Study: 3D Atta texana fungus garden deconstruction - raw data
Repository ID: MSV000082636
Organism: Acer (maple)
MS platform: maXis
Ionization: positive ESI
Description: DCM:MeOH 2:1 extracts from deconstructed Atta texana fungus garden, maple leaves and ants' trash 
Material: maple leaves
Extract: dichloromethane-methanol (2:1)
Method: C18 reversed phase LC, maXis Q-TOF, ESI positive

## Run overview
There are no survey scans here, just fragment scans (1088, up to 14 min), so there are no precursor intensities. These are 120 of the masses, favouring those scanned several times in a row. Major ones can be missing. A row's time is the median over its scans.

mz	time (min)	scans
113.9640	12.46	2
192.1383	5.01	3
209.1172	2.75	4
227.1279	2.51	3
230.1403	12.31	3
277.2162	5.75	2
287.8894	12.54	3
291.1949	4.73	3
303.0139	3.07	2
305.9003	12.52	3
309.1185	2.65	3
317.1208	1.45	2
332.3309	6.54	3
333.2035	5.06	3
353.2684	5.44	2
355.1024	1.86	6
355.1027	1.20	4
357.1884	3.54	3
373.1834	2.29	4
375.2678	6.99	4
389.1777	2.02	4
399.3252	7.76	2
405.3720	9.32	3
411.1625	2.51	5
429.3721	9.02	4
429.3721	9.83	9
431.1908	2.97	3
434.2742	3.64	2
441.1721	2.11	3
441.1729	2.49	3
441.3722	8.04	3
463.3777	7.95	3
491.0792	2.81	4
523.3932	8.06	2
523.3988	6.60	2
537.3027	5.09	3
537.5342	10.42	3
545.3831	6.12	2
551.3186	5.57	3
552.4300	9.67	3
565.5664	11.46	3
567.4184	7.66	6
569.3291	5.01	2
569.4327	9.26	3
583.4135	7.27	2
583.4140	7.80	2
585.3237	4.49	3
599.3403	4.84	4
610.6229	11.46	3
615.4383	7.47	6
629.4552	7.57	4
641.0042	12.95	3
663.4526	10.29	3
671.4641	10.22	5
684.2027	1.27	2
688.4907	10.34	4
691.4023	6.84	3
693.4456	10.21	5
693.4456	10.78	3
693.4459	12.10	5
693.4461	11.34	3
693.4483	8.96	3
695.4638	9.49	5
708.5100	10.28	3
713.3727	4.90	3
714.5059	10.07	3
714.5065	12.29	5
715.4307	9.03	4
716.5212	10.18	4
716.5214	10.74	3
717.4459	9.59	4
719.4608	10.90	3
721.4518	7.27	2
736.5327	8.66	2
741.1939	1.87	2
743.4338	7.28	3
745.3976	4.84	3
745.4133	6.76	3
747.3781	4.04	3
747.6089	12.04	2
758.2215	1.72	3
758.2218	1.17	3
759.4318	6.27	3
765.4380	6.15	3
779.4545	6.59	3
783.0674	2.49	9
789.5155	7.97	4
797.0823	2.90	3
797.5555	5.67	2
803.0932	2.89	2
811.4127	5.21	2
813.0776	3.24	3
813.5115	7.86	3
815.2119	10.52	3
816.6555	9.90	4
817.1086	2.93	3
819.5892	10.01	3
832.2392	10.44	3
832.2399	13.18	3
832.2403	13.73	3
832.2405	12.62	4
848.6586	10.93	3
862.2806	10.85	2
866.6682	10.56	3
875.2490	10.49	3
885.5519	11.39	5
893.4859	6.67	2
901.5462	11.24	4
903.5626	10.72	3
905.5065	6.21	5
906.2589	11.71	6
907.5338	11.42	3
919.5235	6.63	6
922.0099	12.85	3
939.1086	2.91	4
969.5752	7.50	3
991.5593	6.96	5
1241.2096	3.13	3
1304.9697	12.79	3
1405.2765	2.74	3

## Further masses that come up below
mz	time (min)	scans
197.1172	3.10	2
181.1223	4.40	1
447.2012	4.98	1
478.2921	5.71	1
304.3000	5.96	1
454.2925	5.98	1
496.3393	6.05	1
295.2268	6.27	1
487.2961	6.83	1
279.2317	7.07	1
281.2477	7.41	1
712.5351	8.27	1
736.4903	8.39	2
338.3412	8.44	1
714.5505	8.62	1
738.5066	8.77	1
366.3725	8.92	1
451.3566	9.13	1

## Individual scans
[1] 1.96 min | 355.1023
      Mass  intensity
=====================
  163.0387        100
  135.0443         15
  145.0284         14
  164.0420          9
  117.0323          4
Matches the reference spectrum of Chlorogenic Acid. Formula C16H18O9, ion [M+H]+, structure O=C(C=Cc1ccc(O)c(O)c1)OC1CC(O)(C(=O)O)CC(O)C1O. The isomer Cryptochlorogenic acid (O=C(C=Cc1ccc(O)c(O)c1)OC1C(O)CC(O)(C(=O)O)CC1O) fits about as well. (Organic oxygen compounds / Organooxygen compounds).
Fragment ions: 163.0387 = C9H7O3+; 145.0284 = C9H5O2+; 135.0443 = C8H7O2+

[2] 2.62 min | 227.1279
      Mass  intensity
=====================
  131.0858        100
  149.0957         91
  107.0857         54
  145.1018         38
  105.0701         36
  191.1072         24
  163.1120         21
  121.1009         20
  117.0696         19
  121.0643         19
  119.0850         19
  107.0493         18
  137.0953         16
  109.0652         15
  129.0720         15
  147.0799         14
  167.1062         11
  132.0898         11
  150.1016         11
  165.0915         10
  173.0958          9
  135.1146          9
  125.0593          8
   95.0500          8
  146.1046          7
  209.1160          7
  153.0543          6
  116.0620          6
Level 3: C12H18O4 | [M+H]+ | 12-hydroxyjasmonic acid or isomer | O=C(O)CC1CCC(=O)C1CC=CCCO. Class: Lipids and lipid-like molecules > Fatty Acyls.
Fragment ions: 191.1072 = C12H15O2+ (2 H2O lost); 173.0958 = C12H13O+ (3 H2O lost); 167.1062 = C10H15O2+ (C2H4O2 lost); 165.0915 = C10H13O2+ (C2H6O2 lost); 163.1120 = C11H15O+ (CH2O2 + H2O lost); 153.0543 = C8H9O3+ (C4H10O lost); 149.0957 = C10H13O+ (C2H6O3 lost); 147.0799 = C10H11O+; 145.1018 = C11H13+; 137.0953 = C9H13O+ (C3H6O3 lost); 131.0858 = C10H11+; 125.0593 = C7H9O2+; 121.1009 = C9H13+; 121.0643 = C8H9O+; 119.0850 = C9H11+; 117.0696 = C9H9+; 109.0652 = C7H9O+; 107.0857 = C8H11+; 107.0493 = C7H7O+; 105.0701 = C8H9+; 95.0500 = C6H7O+

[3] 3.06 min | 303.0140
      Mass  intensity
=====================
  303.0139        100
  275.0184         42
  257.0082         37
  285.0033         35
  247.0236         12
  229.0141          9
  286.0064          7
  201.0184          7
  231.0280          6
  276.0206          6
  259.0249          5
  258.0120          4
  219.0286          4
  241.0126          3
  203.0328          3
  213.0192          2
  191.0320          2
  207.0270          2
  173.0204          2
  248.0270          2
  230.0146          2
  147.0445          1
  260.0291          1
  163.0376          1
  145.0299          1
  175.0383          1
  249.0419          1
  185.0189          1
Neutral formula C14H6O8 ([M+H]+); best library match Ellagic acid, SMILES Oc1cc2c(=O)oc3c(O)c(O)cc4c(=O)oc(c1O)c2c34. Belongs to Phenylpropanoids and polyketides > Tannins.
Fragment ions: 303.0139 = C14H7O8+ (precursor); 275.0184 = C13H7O7+ (CO lost); 259.0249 = C13H7O6+ (CO2 lost); 247.0236 = C12H7O6+ (C2O2 lost); 231.0280 = C12H7O5+ (C2O3 lost); 219.0286 = C11H7O5+ (C3O3 lost)

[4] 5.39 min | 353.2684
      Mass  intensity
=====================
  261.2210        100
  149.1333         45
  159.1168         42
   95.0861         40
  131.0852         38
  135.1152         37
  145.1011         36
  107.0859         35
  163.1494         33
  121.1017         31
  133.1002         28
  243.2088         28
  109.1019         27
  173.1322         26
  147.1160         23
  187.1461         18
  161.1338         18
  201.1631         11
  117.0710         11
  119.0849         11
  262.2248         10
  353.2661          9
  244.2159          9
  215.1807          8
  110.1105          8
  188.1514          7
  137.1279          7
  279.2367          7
[M+H]+ of C21H36O4. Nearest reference: MG 18:3; the fit is partial. The chain is known only by its carbons and double bonds. (monoacylglycerol).
Fragment ions: 353.2661 = C21H37O4+ (precursor); 261.2210 = C18H29O+ (C3H8O3 lost); 173.1322 = C13H17+; 159.1168 = C12H15+; 149.1333 = C11H17+; 147.1160 = C11H15+; 145.1011 = C11H13+; 131.0852 = C10H11+; 121.1017 = C9H13+; 119.0849 = C9H11+; 109.1019 = C8H13+; 107.0859 = C8H11+; 95.0861 = C7H11+

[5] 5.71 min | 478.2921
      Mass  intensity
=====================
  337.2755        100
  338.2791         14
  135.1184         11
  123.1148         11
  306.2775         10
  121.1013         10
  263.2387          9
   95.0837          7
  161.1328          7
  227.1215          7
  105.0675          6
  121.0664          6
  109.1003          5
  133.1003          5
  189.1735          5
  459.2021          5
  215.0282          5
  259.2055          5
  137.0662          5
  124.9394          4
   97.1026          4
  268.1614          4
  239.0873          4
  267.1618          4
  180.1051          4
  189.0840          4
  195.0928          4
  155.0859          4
LPE 18:2, C23H44NO7P, [M+H]+; lysophosphatidylethanolamine by its class-specific fragments. The chain is known only by its carbons and double bonds.
Fragment ions: 337.2755 = C21H37O3+; 259.2055 = C18H27O+; 161.1328 = C12H17+; 155.0859 = C12H11+; 121.1013 = C9H13+

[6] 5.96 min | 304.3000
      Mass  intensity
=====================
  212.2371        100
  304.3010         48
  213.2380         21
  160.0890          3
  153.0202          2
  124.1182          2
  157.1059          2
[M]+ of C21H38N; a weak lead is Benzododecinium, CCCCCCCCCCCC[N+](C)(C)Cc1ccccc1 or something close to it. Class: Benzene and substituted derivatives. A better scan would help confirm this.
Fragment ions: 304.3010 = C21H38N+ (precursor); 212.2371 = C14H30N+ (C7H8 lost)

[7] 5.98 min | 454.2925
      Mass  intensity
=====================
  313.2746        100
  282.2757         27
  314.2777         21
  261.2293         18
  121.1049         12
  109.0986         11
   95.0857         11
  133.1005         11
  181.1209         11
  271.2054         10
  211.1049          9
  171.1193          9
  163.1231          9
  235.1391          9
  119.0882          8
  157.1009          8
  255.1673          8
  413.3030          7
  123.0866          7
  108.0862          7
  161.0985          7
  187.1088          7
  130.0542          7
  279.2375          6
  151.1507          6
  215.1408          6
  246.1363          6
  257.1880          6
Fragments are those of a lysophosphatidylethanolamine. Mass fits LPE 16:0, C21H44NO7P, as [M+H]+. Branching and the place of the chain on the backbone are not determined.
Fragment ions: 313.2746 = C19H37O3+; 271.2054 = C19H27O+; 157.1009 = C12H13+; 133.1005 = C10H13+; 95.0857 = C7H11+

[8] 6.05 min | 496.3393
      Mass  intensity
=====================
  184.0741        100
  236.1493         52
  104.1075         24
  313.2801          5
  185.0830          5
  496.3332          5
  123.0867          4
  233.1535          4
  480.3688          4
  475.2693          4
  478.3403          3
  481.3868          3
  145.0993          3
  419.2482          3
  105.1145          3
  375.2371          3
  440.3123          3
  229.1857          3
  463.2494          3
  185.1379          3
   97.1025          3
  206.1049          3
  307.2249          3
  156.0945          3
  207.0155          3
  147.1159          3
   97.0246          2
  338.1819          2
lysophosphatidylcholine; LPC 16:0; C24H50NO7P; [M+H]+.
Fragment ions: 184.0741 = C5H15NO4P+; 104.1075 = C5H14NO+

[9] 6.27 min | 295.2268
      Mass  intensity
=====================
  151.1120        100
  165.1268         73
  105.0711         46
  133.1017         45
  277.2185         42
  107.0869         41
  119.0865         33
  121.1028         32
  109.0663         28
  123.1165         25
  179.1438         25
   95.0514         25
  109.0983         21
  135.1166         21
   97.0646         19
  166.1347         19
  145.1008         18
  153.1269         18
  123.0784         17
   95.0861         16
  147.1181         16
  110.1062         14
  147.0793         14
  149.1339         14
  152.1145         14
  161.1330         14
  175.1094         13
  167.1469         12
A weak lead: FA 18:3;O, C18H30O3, [M+H]+.

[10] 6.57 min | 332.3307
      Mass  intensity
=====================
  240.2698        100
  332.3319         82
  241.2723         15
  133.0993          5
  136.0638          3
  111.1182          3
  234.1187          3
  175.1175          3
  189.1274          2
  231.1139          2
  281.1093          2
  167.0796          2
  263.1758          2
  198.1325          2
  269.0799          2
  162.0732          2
[M]+ of C23H42N: Benzyl-dimethyl-tetradecylammonium, CCCCCCCCCCCCCC[N+](C)(C)Cc1ccccc1, or an isomer much like it. Class: Benzene and substituted derivatives.
Fragment ions: 332.3319 = C23H42N+ (precursor); 240.2698 = C16H34N+ (C7H8 lost)
Structure candidates for C23H42N [M]+, most likely first: Benzyl-dimethyl-tetradecylammonium, CCCCCCCCCCCCCC[N+](C)(C)Cc1ccccc1, p=0.47; not listed, p=0.53

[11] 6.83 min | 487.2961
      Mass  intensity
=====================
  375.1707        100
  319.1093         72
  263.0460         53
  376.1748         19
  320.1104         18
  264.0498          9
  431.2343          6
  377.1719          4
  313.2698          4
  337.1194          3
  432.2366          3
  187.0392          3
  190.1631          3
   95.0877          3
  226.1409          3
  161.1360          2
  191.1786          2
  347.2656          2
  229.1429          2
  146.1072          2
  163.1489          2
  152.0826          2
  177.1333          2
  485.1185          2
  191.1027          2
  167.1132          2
Tentatively CC(C)(C)c1cc2c(c(C(C)(C)C)c1)OP(=O)(O)Oc1c(cc(C(C)(C)C)cc1C(C)(C)C)C2 (C29H43O4P, [M+H]+).
Fragment ions: 431.2343 = C25H36O4P+ (C4H8 lost); 375.1707 = C21H28O4P+; 319.1093 = C17H20O4P+; 263.0460 = C13H12O4P+
Structure candidates for C29H43O4P [M+H]+, most likely first: CC(C)(C)c1cc2c(c(C(C)(C)C)c1)OP(=O)(O)Oc1c(cc(C(C)(C)C)cc1C(C)(C)C)C2, p=0.56; not listed, p=0.44

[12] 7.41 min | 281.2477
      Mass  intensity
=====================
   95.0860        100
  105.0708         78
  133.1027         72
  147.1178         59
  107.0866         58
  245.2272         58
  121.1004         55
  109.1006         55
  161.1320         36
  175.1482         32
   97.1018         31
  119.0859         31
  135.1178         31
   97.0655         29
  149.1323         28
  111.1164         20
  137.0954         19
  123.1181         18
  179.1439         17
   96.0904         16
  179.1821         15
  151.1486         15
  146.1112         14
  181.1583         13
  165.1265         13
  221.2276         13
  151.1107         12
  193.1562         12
A weak lead: FA 18:2, C18H32O2, [M+H]+. A better scan would help confirm this.
Fragment ions: 245.2272 = C18H29+ (2 H2O lost); 221.2276 = C16H29+ (C2H4O2 lost); 181.1583 = C12H21O+; 179.1439 = C12H19O+; 151.1486 = C11H19+; 149.1323 = C11H17+; 147.1178 = C11H15+; 137.0954 = C9H13O+; 135.1178 = C10H15+; 121.1004 = C9H13+; 119.0859 = C9H11+; 111.1164 = C8H15+; 109.1006 = C8H13+; 107.0866 = C8H11+; 105.0708 = C8H9+; 97.1018 = C7H13+; 97.0655 = C6H9O+; 95.0860 = C7H11+

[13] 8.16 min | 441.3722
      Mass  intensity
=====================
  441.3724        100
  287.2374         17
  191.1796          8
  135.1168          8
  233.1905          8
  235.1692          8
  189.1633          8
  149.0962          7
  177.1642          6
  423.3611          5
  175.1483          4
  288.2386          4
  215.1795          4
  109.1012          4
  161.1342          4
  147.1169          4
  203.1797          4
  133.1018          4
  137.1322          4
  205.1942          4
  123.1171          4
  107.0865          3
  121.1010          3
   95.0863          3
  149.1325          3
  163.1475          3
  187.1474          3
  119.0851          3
Tentative: 11-oxo-alpha-amyrin (C30H48O2, [M+H]+), CC1CCC2(C)CCC3(C)C(=CC(=O)C4C5(C)CCC(O)C(C)(C)C5CCC43C)C2C1C, or a close isomer. Belongs to Lipids and lipid-like molecules > Prenol lipids.
Fragment ions: 441.3724 = C30H49O2+ (precursor); 423.3611 = C30H47O+ (H2O lost); 287.2374 = C20H31O+; 235.1692 = C15H23O2+; 233.1905 = C16H25O+; 215.1795 = C16H23+; 191.1796 = C14H23+; 189.1633 = C14H21+; 187.1474 = C14H19+; 177.1642 = C13H21+; 175.1483 = C13H19+; 163.1475 = C12H19+; 149.1325 = C11H17+; 149.0962 = C10H13O+; 147.1169 = C11H15+; 137.1322 = C10H17+; 135.1168 = C10H15+; 133.1018 = C10H13+; 123.1171 = C9H15+; 121.1010 = C9H13+; 119.0851 = C9H11+; 109.1012 = C8H13+; 107.0865 = C8H11+; 95.0863 = C7H11+

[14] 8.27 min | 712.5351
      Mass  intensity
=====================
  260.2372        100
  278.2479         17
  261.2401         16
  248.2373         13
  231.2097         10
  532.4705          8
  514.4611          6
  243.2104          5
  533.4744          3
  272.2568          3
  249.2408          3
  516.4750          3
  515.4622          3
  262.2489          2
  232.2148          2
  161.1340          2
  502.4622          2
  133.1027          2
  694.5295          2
A weak lead: HexCer 34:3;O3, C40H73NO9, [M+H]+.
Fragment ions: 514.4611 = C34H60NO2+; 278.2479 = C18H32NO+; 260.2372 = C18H30N+; 248.2373 = C17H30N+; 243.2104 = C18H27+

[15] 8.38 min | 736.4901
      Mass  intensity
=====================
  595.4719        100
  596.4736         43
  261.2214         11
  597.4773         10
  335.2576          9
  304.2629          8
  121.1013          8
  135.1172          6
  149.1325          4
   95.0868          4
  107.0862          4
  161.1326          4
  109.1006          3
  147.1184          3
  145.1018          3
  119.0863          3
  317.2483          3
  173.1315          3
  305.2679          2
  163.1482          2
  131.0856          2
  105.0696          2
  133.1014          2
[M+H]+ of PE 36:6, C41H70NO8P (rule-based lipid annotation).
Fragment ions: 595.4719 = C39H63O4+; 335.2576 = C21H35O3+; 304.2629 = C20H34NO+; 261.2214 = C18H29O+; 149.1325 = C11H17+; 135.1172 = C10H15+; 121.1013 = C9H13+

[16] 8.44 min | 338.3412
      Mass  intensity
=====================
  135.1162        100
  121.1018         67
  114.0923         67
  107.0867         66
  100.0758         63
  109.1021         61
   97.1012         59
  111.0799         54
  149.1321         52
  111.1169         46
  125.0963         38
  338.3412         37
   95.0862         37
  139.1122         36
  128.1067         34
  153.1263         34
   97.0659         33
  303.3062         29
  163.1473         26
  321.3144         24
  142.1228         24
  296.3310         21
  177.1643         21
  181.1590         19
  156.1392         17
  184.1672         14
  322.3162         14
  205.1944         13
A weak lead: FA 22:1 amide, C22H43NO, [M+H]+.
Fragment ions: 338.3412 = C22H44NO+ (precursor); 321.3144 = C22H41O+ (NH3 lost); 303.3062 = C22H39+ (H2O + NH3 lost); 296.3310 = C20H42N+ (C2H2O lost); 181.1590 = C12H21O+; 177.1643 = C13H21+; 163.1473 = C12H19+; 156.1392 = C9H18NO+; 149.1321 = C11H17+; 142.1228 = C8H16NO+; 139.1122 = C9H15O+; 135.1162 = C10H15+; 128.1067 = C7H14NO+; 125.0963 = C8H13O+; 121.1018 = C9H13+; 114.0923 = C6H12NO+; 111.1169 = C8H15+; 111.0799 = C7H11O+; 109.1021 = C8H13+; 100.0758 = C5H10NO+; 97.1012 = C7H13+; 95.0862 = C7H11+

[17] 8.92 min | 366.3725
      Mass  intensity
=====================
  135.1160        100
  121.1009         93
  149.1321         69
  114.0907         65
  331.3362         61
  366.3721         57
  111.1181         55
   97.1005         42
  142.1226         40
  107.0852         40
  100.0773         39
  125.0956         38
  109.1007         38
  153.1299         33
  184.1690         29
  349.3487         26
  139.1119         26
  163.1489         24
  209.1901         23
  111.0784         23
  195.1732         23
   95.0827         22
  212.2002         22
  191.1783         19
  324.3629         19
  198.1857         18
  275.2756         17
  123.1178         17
A weak lead: FA 24:1 amide, C24H47NO, [M+H]+.
Fragment ions: 366.3721 = C24H48NO+ (precursor); 349.3487 = C24H45O+ (NH3 lost); 331.3362 = C24H43+ (H2O + NH3 lost); 324.3629 = C22H46N+ (C2H2O lost); 212.2002 = C13H26NO+; 209.1901 = C14H25O+; 198.1857 = C12H24NO+; 184.1690 = C11H22NO+; 163.1489 = C12H19+; 149.1321 = C11H17+; 142.1226 = C8H16NO+; 139.1119 = C9H15O+; 135.1160 = C10H15+; 125.0956 = C8H13O+; 123.1178 = C9H15+; 121.1009 = C9H13+; 114.0907 = C6H12NO+; 109.1007 = C8H13+; 107.0852 = C8H11+; 97.1005 = C7H13+

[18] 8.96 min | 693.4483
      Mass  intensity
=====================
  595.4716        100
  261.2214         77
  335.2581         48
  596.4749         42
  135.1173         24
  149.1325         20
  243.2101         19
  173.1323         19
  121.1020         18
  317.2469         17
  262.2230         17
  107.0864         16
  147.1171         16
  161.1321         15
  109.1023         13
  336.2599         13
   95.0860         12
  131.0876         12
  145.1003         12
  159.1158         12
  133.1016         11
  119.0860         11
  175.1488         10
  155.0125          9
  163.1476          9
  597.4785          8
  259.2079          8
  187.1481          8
Likely the lipid PA 36:6 (C39H65O8P, [M+H]+).
Fragment ions: 595.4716 = C39H63O4+ (H3PO4 lost); 335.2581 = C21H35O3+; 317.2469 = C21H33O2+; 261.2214 = C18H29O+; 243.2101 = C18H27+; 187.1481 = C14H19+; 175.1488 = C13H19+; 173.1323 = C13H17+; 163.1476 = C12H19+; 161.1321 = C12H17+; 149.1325 = C11H17+; 147.1171 = C11H15+; 135.1173 = C10H15+; 133.1016 = C10H13+; 121.1020 = C9H13+; 119.0860 = C9H11+; 107.0864 = C8H11+; 95.0860 = C7H11+

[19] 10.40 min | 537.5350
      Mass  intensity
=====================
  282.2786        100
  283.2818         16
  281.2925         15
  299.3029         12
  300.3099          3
[M+H]+ of C34H68N2O2; a weak lead is N-[2-(hexadecanoylamino)ethyl]hexadecanamide, CCCCCCCCCCCCCCCC(=O)NCCNC(=O)CCCCCCCCCCCCCCC or something close to it. Class: Fatty Acyls. A better scan would help confirm this.
Fragment ions: 282.2786 = C18H36NO+

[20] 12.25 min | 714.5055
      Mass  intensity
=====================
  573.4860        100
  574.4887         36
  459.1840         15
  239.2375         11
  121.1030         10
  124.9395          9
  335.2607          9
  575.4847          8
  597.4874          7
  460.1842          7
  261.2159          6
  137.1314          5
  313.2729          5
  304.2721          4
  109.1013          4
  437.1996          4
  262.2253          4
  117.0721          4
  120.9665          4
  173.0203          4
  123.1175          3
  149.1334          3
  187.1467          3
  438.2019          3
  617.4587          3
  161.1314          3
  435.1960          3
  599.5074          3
[M+H]+ of PE 34:3, C39H72NO8P (rule-based lipid annotation).
Fragment ions: 573.4860 = C37H65O4+; 313.2729 = C19H37O3+; 239.2375 = C16H31O+; 109.1013 = C8H13+

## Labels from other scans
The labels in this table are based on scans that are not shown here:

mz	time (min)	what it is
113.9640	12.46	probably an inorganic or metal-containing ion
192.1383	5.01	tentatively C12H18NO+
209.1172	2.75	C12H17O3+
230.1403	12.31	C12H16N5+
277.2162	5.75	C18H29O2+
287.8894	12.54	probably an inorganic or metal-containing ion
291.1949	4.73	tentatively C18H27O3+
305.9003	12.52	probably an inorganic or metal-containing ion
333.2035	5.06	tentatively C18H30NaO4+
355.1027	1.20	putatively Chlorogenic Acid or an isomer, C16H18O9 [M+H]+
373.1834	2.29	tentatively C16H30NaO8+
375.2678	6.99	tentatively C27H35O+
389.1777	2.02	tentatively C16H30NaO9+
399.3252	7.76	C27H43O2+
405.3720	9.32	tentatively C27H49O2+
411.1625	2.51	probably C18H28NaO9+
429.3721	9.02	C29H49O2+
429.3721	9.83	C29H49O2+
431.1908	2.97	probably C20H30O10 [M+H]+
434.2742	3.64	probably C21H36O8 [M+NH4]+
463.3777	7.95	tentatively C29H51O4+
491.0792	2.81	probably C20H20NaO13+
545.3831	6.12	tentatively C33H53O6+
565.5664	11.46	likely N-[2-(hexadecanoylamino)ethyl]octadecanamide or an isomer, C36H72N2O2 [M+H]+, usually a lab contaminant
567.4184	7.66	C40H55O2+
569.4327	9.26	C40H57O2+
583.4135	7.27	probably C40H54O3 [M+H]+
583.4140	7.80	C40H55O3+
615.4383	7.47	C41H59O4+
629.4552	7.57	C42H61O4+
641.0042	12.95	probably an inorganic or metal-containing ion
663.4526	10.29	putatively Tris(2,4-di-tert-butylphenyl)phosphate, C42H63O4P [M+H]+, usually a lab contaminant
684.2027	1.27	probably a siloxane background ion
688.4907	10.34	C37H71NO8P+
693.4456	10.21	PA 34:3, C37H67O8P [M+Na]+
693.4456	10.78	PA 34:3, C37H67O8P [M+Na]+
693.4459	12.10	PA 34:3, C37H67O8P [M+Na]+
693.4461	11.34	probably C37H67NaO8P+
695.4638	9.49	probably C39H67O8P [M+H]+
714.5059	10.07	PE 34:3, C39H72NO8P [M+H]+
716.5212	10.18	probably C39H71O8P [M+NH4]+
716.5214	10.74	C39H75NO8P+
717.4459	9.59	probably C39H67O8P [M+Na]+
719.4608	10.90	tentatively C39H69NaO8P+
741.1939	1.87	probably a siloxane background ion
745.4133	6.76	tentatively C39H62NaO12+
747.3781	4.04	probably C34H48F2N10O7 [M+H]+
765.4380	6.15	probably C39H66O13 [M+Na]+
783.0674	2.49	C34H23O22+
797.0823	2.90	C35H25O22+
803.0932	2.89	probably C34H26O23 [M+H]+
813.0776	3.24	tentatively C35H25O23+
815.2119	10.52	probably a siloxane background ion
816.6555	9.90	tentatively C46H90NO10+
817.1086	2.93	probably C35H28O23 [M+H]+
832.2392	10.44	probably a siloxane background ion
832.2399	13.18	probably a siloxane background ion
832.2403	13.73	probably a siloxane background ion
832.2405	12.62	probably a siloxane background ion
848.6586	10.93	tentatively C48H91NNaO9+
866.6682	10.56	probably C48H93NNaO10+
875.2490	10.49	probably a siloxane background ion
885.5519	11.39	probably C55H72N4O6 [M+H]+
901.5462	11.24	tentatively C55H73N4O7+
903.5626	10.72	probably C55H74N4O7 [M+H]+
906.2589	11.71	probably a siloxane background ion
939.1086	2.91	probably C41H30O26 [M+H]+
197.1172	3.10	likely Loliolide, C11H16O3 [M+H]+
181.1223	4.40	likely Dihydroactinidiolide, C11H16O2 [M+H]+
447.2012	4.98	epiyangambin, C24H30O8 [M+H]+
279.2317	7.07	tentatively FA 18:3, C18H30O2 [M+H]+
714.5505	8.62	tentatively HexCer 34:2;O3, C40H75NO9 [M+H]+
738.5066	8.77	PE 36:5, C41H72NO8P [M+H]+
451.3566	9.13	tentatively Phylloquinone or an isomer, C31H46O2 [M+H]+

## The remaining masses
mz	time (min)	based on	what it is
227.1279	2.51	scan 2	tentatively 12-hydroxyjasmonic acid or an isomer, C12H18O4 [M+H]+
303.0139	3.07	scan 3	putatively Ellagic acid, C14H6O8 [M+H]+
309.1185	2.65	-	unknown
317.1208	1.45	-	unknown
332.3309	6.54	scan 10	Benzyl-dimethyl-tetradecylammonium or an isomer, C23H42N [M]+, usually a lab contaminant
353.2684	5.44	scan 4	tentatively MG 18:3 or an isomer, C21H36O4 [M+H]+
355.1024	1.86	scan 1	putatively Chlorogenic Acid or an isomer, C16H18O9 [M+H]+
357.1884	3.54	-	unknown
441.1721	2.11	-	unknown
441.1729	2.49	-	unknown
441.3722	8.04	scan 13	tentatively 11-oxo-alpha-amyrin or an isomer, C30H48O2 [M+H]+
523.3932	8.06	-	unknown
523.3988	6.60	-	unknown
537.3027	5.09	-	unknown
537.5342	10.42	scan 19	tentatively N-[2-(hexadecanoylamino)ethyl]hexadecanamide or an isomer, C34H68N2O2 [M+H]+, usually a lab contaminant
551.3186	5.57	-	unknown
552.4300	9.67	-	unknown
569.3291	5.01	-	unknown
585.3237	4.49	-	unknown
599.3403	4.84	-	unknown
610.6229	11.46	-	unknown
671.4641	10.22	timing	probably [M+H]+ of the molecule that gives 693.4456 (PA 34:3)
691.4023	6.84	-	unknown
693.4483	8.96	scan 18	likely PA 36:6, C39H65O8P [M+H]+
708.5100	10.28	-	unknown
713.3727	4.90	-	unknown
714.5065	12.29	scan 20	PE 34:3, C39H72NO8P [M+H]+
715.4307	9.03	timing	probably [M+Na]+ of the molecule that gives 693.4483 (likely PA 36:6)
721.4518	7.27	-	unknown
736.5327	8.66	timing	probably [M+Na]+ of the molecule that gives 714.5505 (tentatively HexCer 34:2;O3)
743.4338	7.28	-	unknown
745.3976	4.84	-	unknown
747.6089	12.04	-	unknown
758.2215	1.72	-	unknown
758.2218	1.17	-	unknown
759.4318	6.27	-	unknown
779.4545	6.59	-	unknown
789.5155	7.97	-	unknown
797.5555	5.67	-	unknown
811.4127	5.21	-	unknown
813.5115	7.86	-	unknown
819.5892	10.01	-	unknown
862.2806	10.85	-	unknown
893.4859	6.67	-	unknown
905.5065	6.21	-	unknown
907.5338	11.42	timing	probably [M+Na]+ of the molecule that gives 885.5519 (C55H72N4O6)
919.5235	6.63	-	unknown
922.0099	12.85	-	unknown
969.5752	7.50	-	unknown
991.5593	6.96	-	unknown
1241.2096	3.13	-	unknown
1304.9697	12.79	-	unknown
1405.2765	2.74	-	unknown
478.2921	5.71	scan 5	LPE 18:2, C23H44NO7P [M+H]+
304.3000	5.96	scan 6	tentatively Benzododecinium or an isomer, C21H38N [M]+, usually a lab contaminant
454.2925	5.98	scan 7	LPE 16:0, C21H44NO7P [M+H]+
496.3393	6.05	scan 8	LPC 16:0, C24H50NO7P [M+H]+
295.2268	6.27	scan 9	tentatively FA 18:3;O, C18H30O3 [M+H]+
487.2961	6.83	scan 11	tentatively CC(C)(C)c1cc2c(c(C(C)(C)C)c1)OP(=O)(O)Oc1c(cc(C(C)(C)C)cc1C(C)(C)C)C2, C29H43O4P [M+H]+, usually a lab contaminant
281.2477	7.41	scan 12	tentatively FA 18:2, C18H32O2 [M+H]+
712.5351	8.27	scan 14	tentatively HexCer 34:3;O3, C40H73NO9 [M+H]+
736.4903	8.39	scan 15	PE 36:6, C41H70NO8P [M+H]+
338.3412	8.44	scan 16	tentatively FA 22:1 amide, C22H43NO [M+H]+, usually a lab contaminant
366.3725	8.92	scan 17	tentatively FA 24:1 amide, C24H47NO [M+H]+, usually a lab contaminant

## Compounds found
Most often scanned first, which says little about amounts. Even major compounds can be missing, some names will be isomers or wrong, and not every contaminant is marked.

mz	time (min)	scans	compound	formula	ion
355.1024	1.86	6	putatively Chlorogenic Acid or an isomer	C16H18O9	[M+H]+
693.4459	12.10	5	PA 34:3	C37H67O8P	[M+Na]+
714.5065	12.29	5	PE 34:3	C39H72NO8P	[M+H]+
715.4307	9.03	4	likely PA 36:6	C39H65O8P	probably [M+Na]+
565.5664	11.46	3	likely N-[2-(hexadecanoylamino)ethyl]octadecanamide or an isomer, usually a lab contaminant	C36H72N2O2	[M+H]+
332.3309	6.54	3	Benzyl-dimethyl-tetradecylammonium or an isomer, usually a lab contaminant	C23H42N	[M]+
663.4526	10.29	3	putatively Tris(2,4-di-tert-butylphenyl)phosphate, usually a lab contaminant	C42H63O4P	[M+H]+
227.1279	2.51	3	tentatively 12-hydroxyjasmonic acid or an isomer	C12H18O4	[M+H]+
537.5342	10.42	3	tentatively N-[2-(hexadecanoylamino)ethyl]hexadecanamide or an isomer, usually a lab contaminant	C34H68N2O2	[M+H]+
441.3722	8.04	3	tentatively 11-oxo-alpha-amyrin or an isomer	C30H48O2	[M+H]+
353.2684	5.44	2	tentatively MG 18:3 or an isomer	C21H36O4	[M+H]+
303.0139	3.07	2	putatively Ellagic acid	C14H6O8	[M+H]+
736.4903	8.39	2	PE 36:6	C41H70NO8P	[M+H]+
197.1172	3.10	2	likely Loliolide	C11H16O3	[M+H]+
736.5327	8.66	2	tentatively HexCer 34:2;O3	C40H75NO9	probably [M+Na]+
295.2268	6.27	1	tentatively FA 18:3;O	C18H30O3	[M+H]+
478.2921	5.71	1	LPE 18:2	C23H44NO7P	[M+H]+
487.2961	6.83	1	tentatively CC(C)(C)c1cc2c(c(C(C)(C)C)c1)OP(=O)(O)Oc1c(cc(C(C)(C)C)cc1C(C)(C)C)C2, usually a lab contaminant	C29H43O4P	[M+H]+
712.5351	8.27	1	tentatively HexCer 34:3;O3	C40H73NO9	[M+H]+
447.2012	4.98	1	epiyangambin	C24H30O8	[M+H]+
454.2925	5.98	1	LPE 16:0	C21H44NO7P	[M+H]+
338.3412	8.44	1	tentatively FA 22:1 amide, usually a lab contaminant	C22H43NO	[M+H]+
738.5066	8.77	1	PE 36:5	C41H72NO8P	[M+H]+
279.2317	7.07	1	tentatively FA 18:3	C18H30O2	[M+H]+
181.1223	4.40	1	likely Dihydroactinidiolide	C11H16O2	[M+H]+
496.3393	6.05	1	LPC 16:0	C24H50NO7P	[M+H]+
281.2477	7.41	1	tentatively FA 18:2	C18H32O2	[M+H]+
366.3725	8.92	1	tentatively FA 24:1 amide, usually a lab contaminant	C24H47NO	[M+H]+
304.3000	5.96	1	tentatively Benzododecinium or an isomer, usually a lab contaminant	C21H38N	[M]+
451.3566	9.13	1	tentatively Phylloquinone or an isomer	C31H46O2	[M+H]+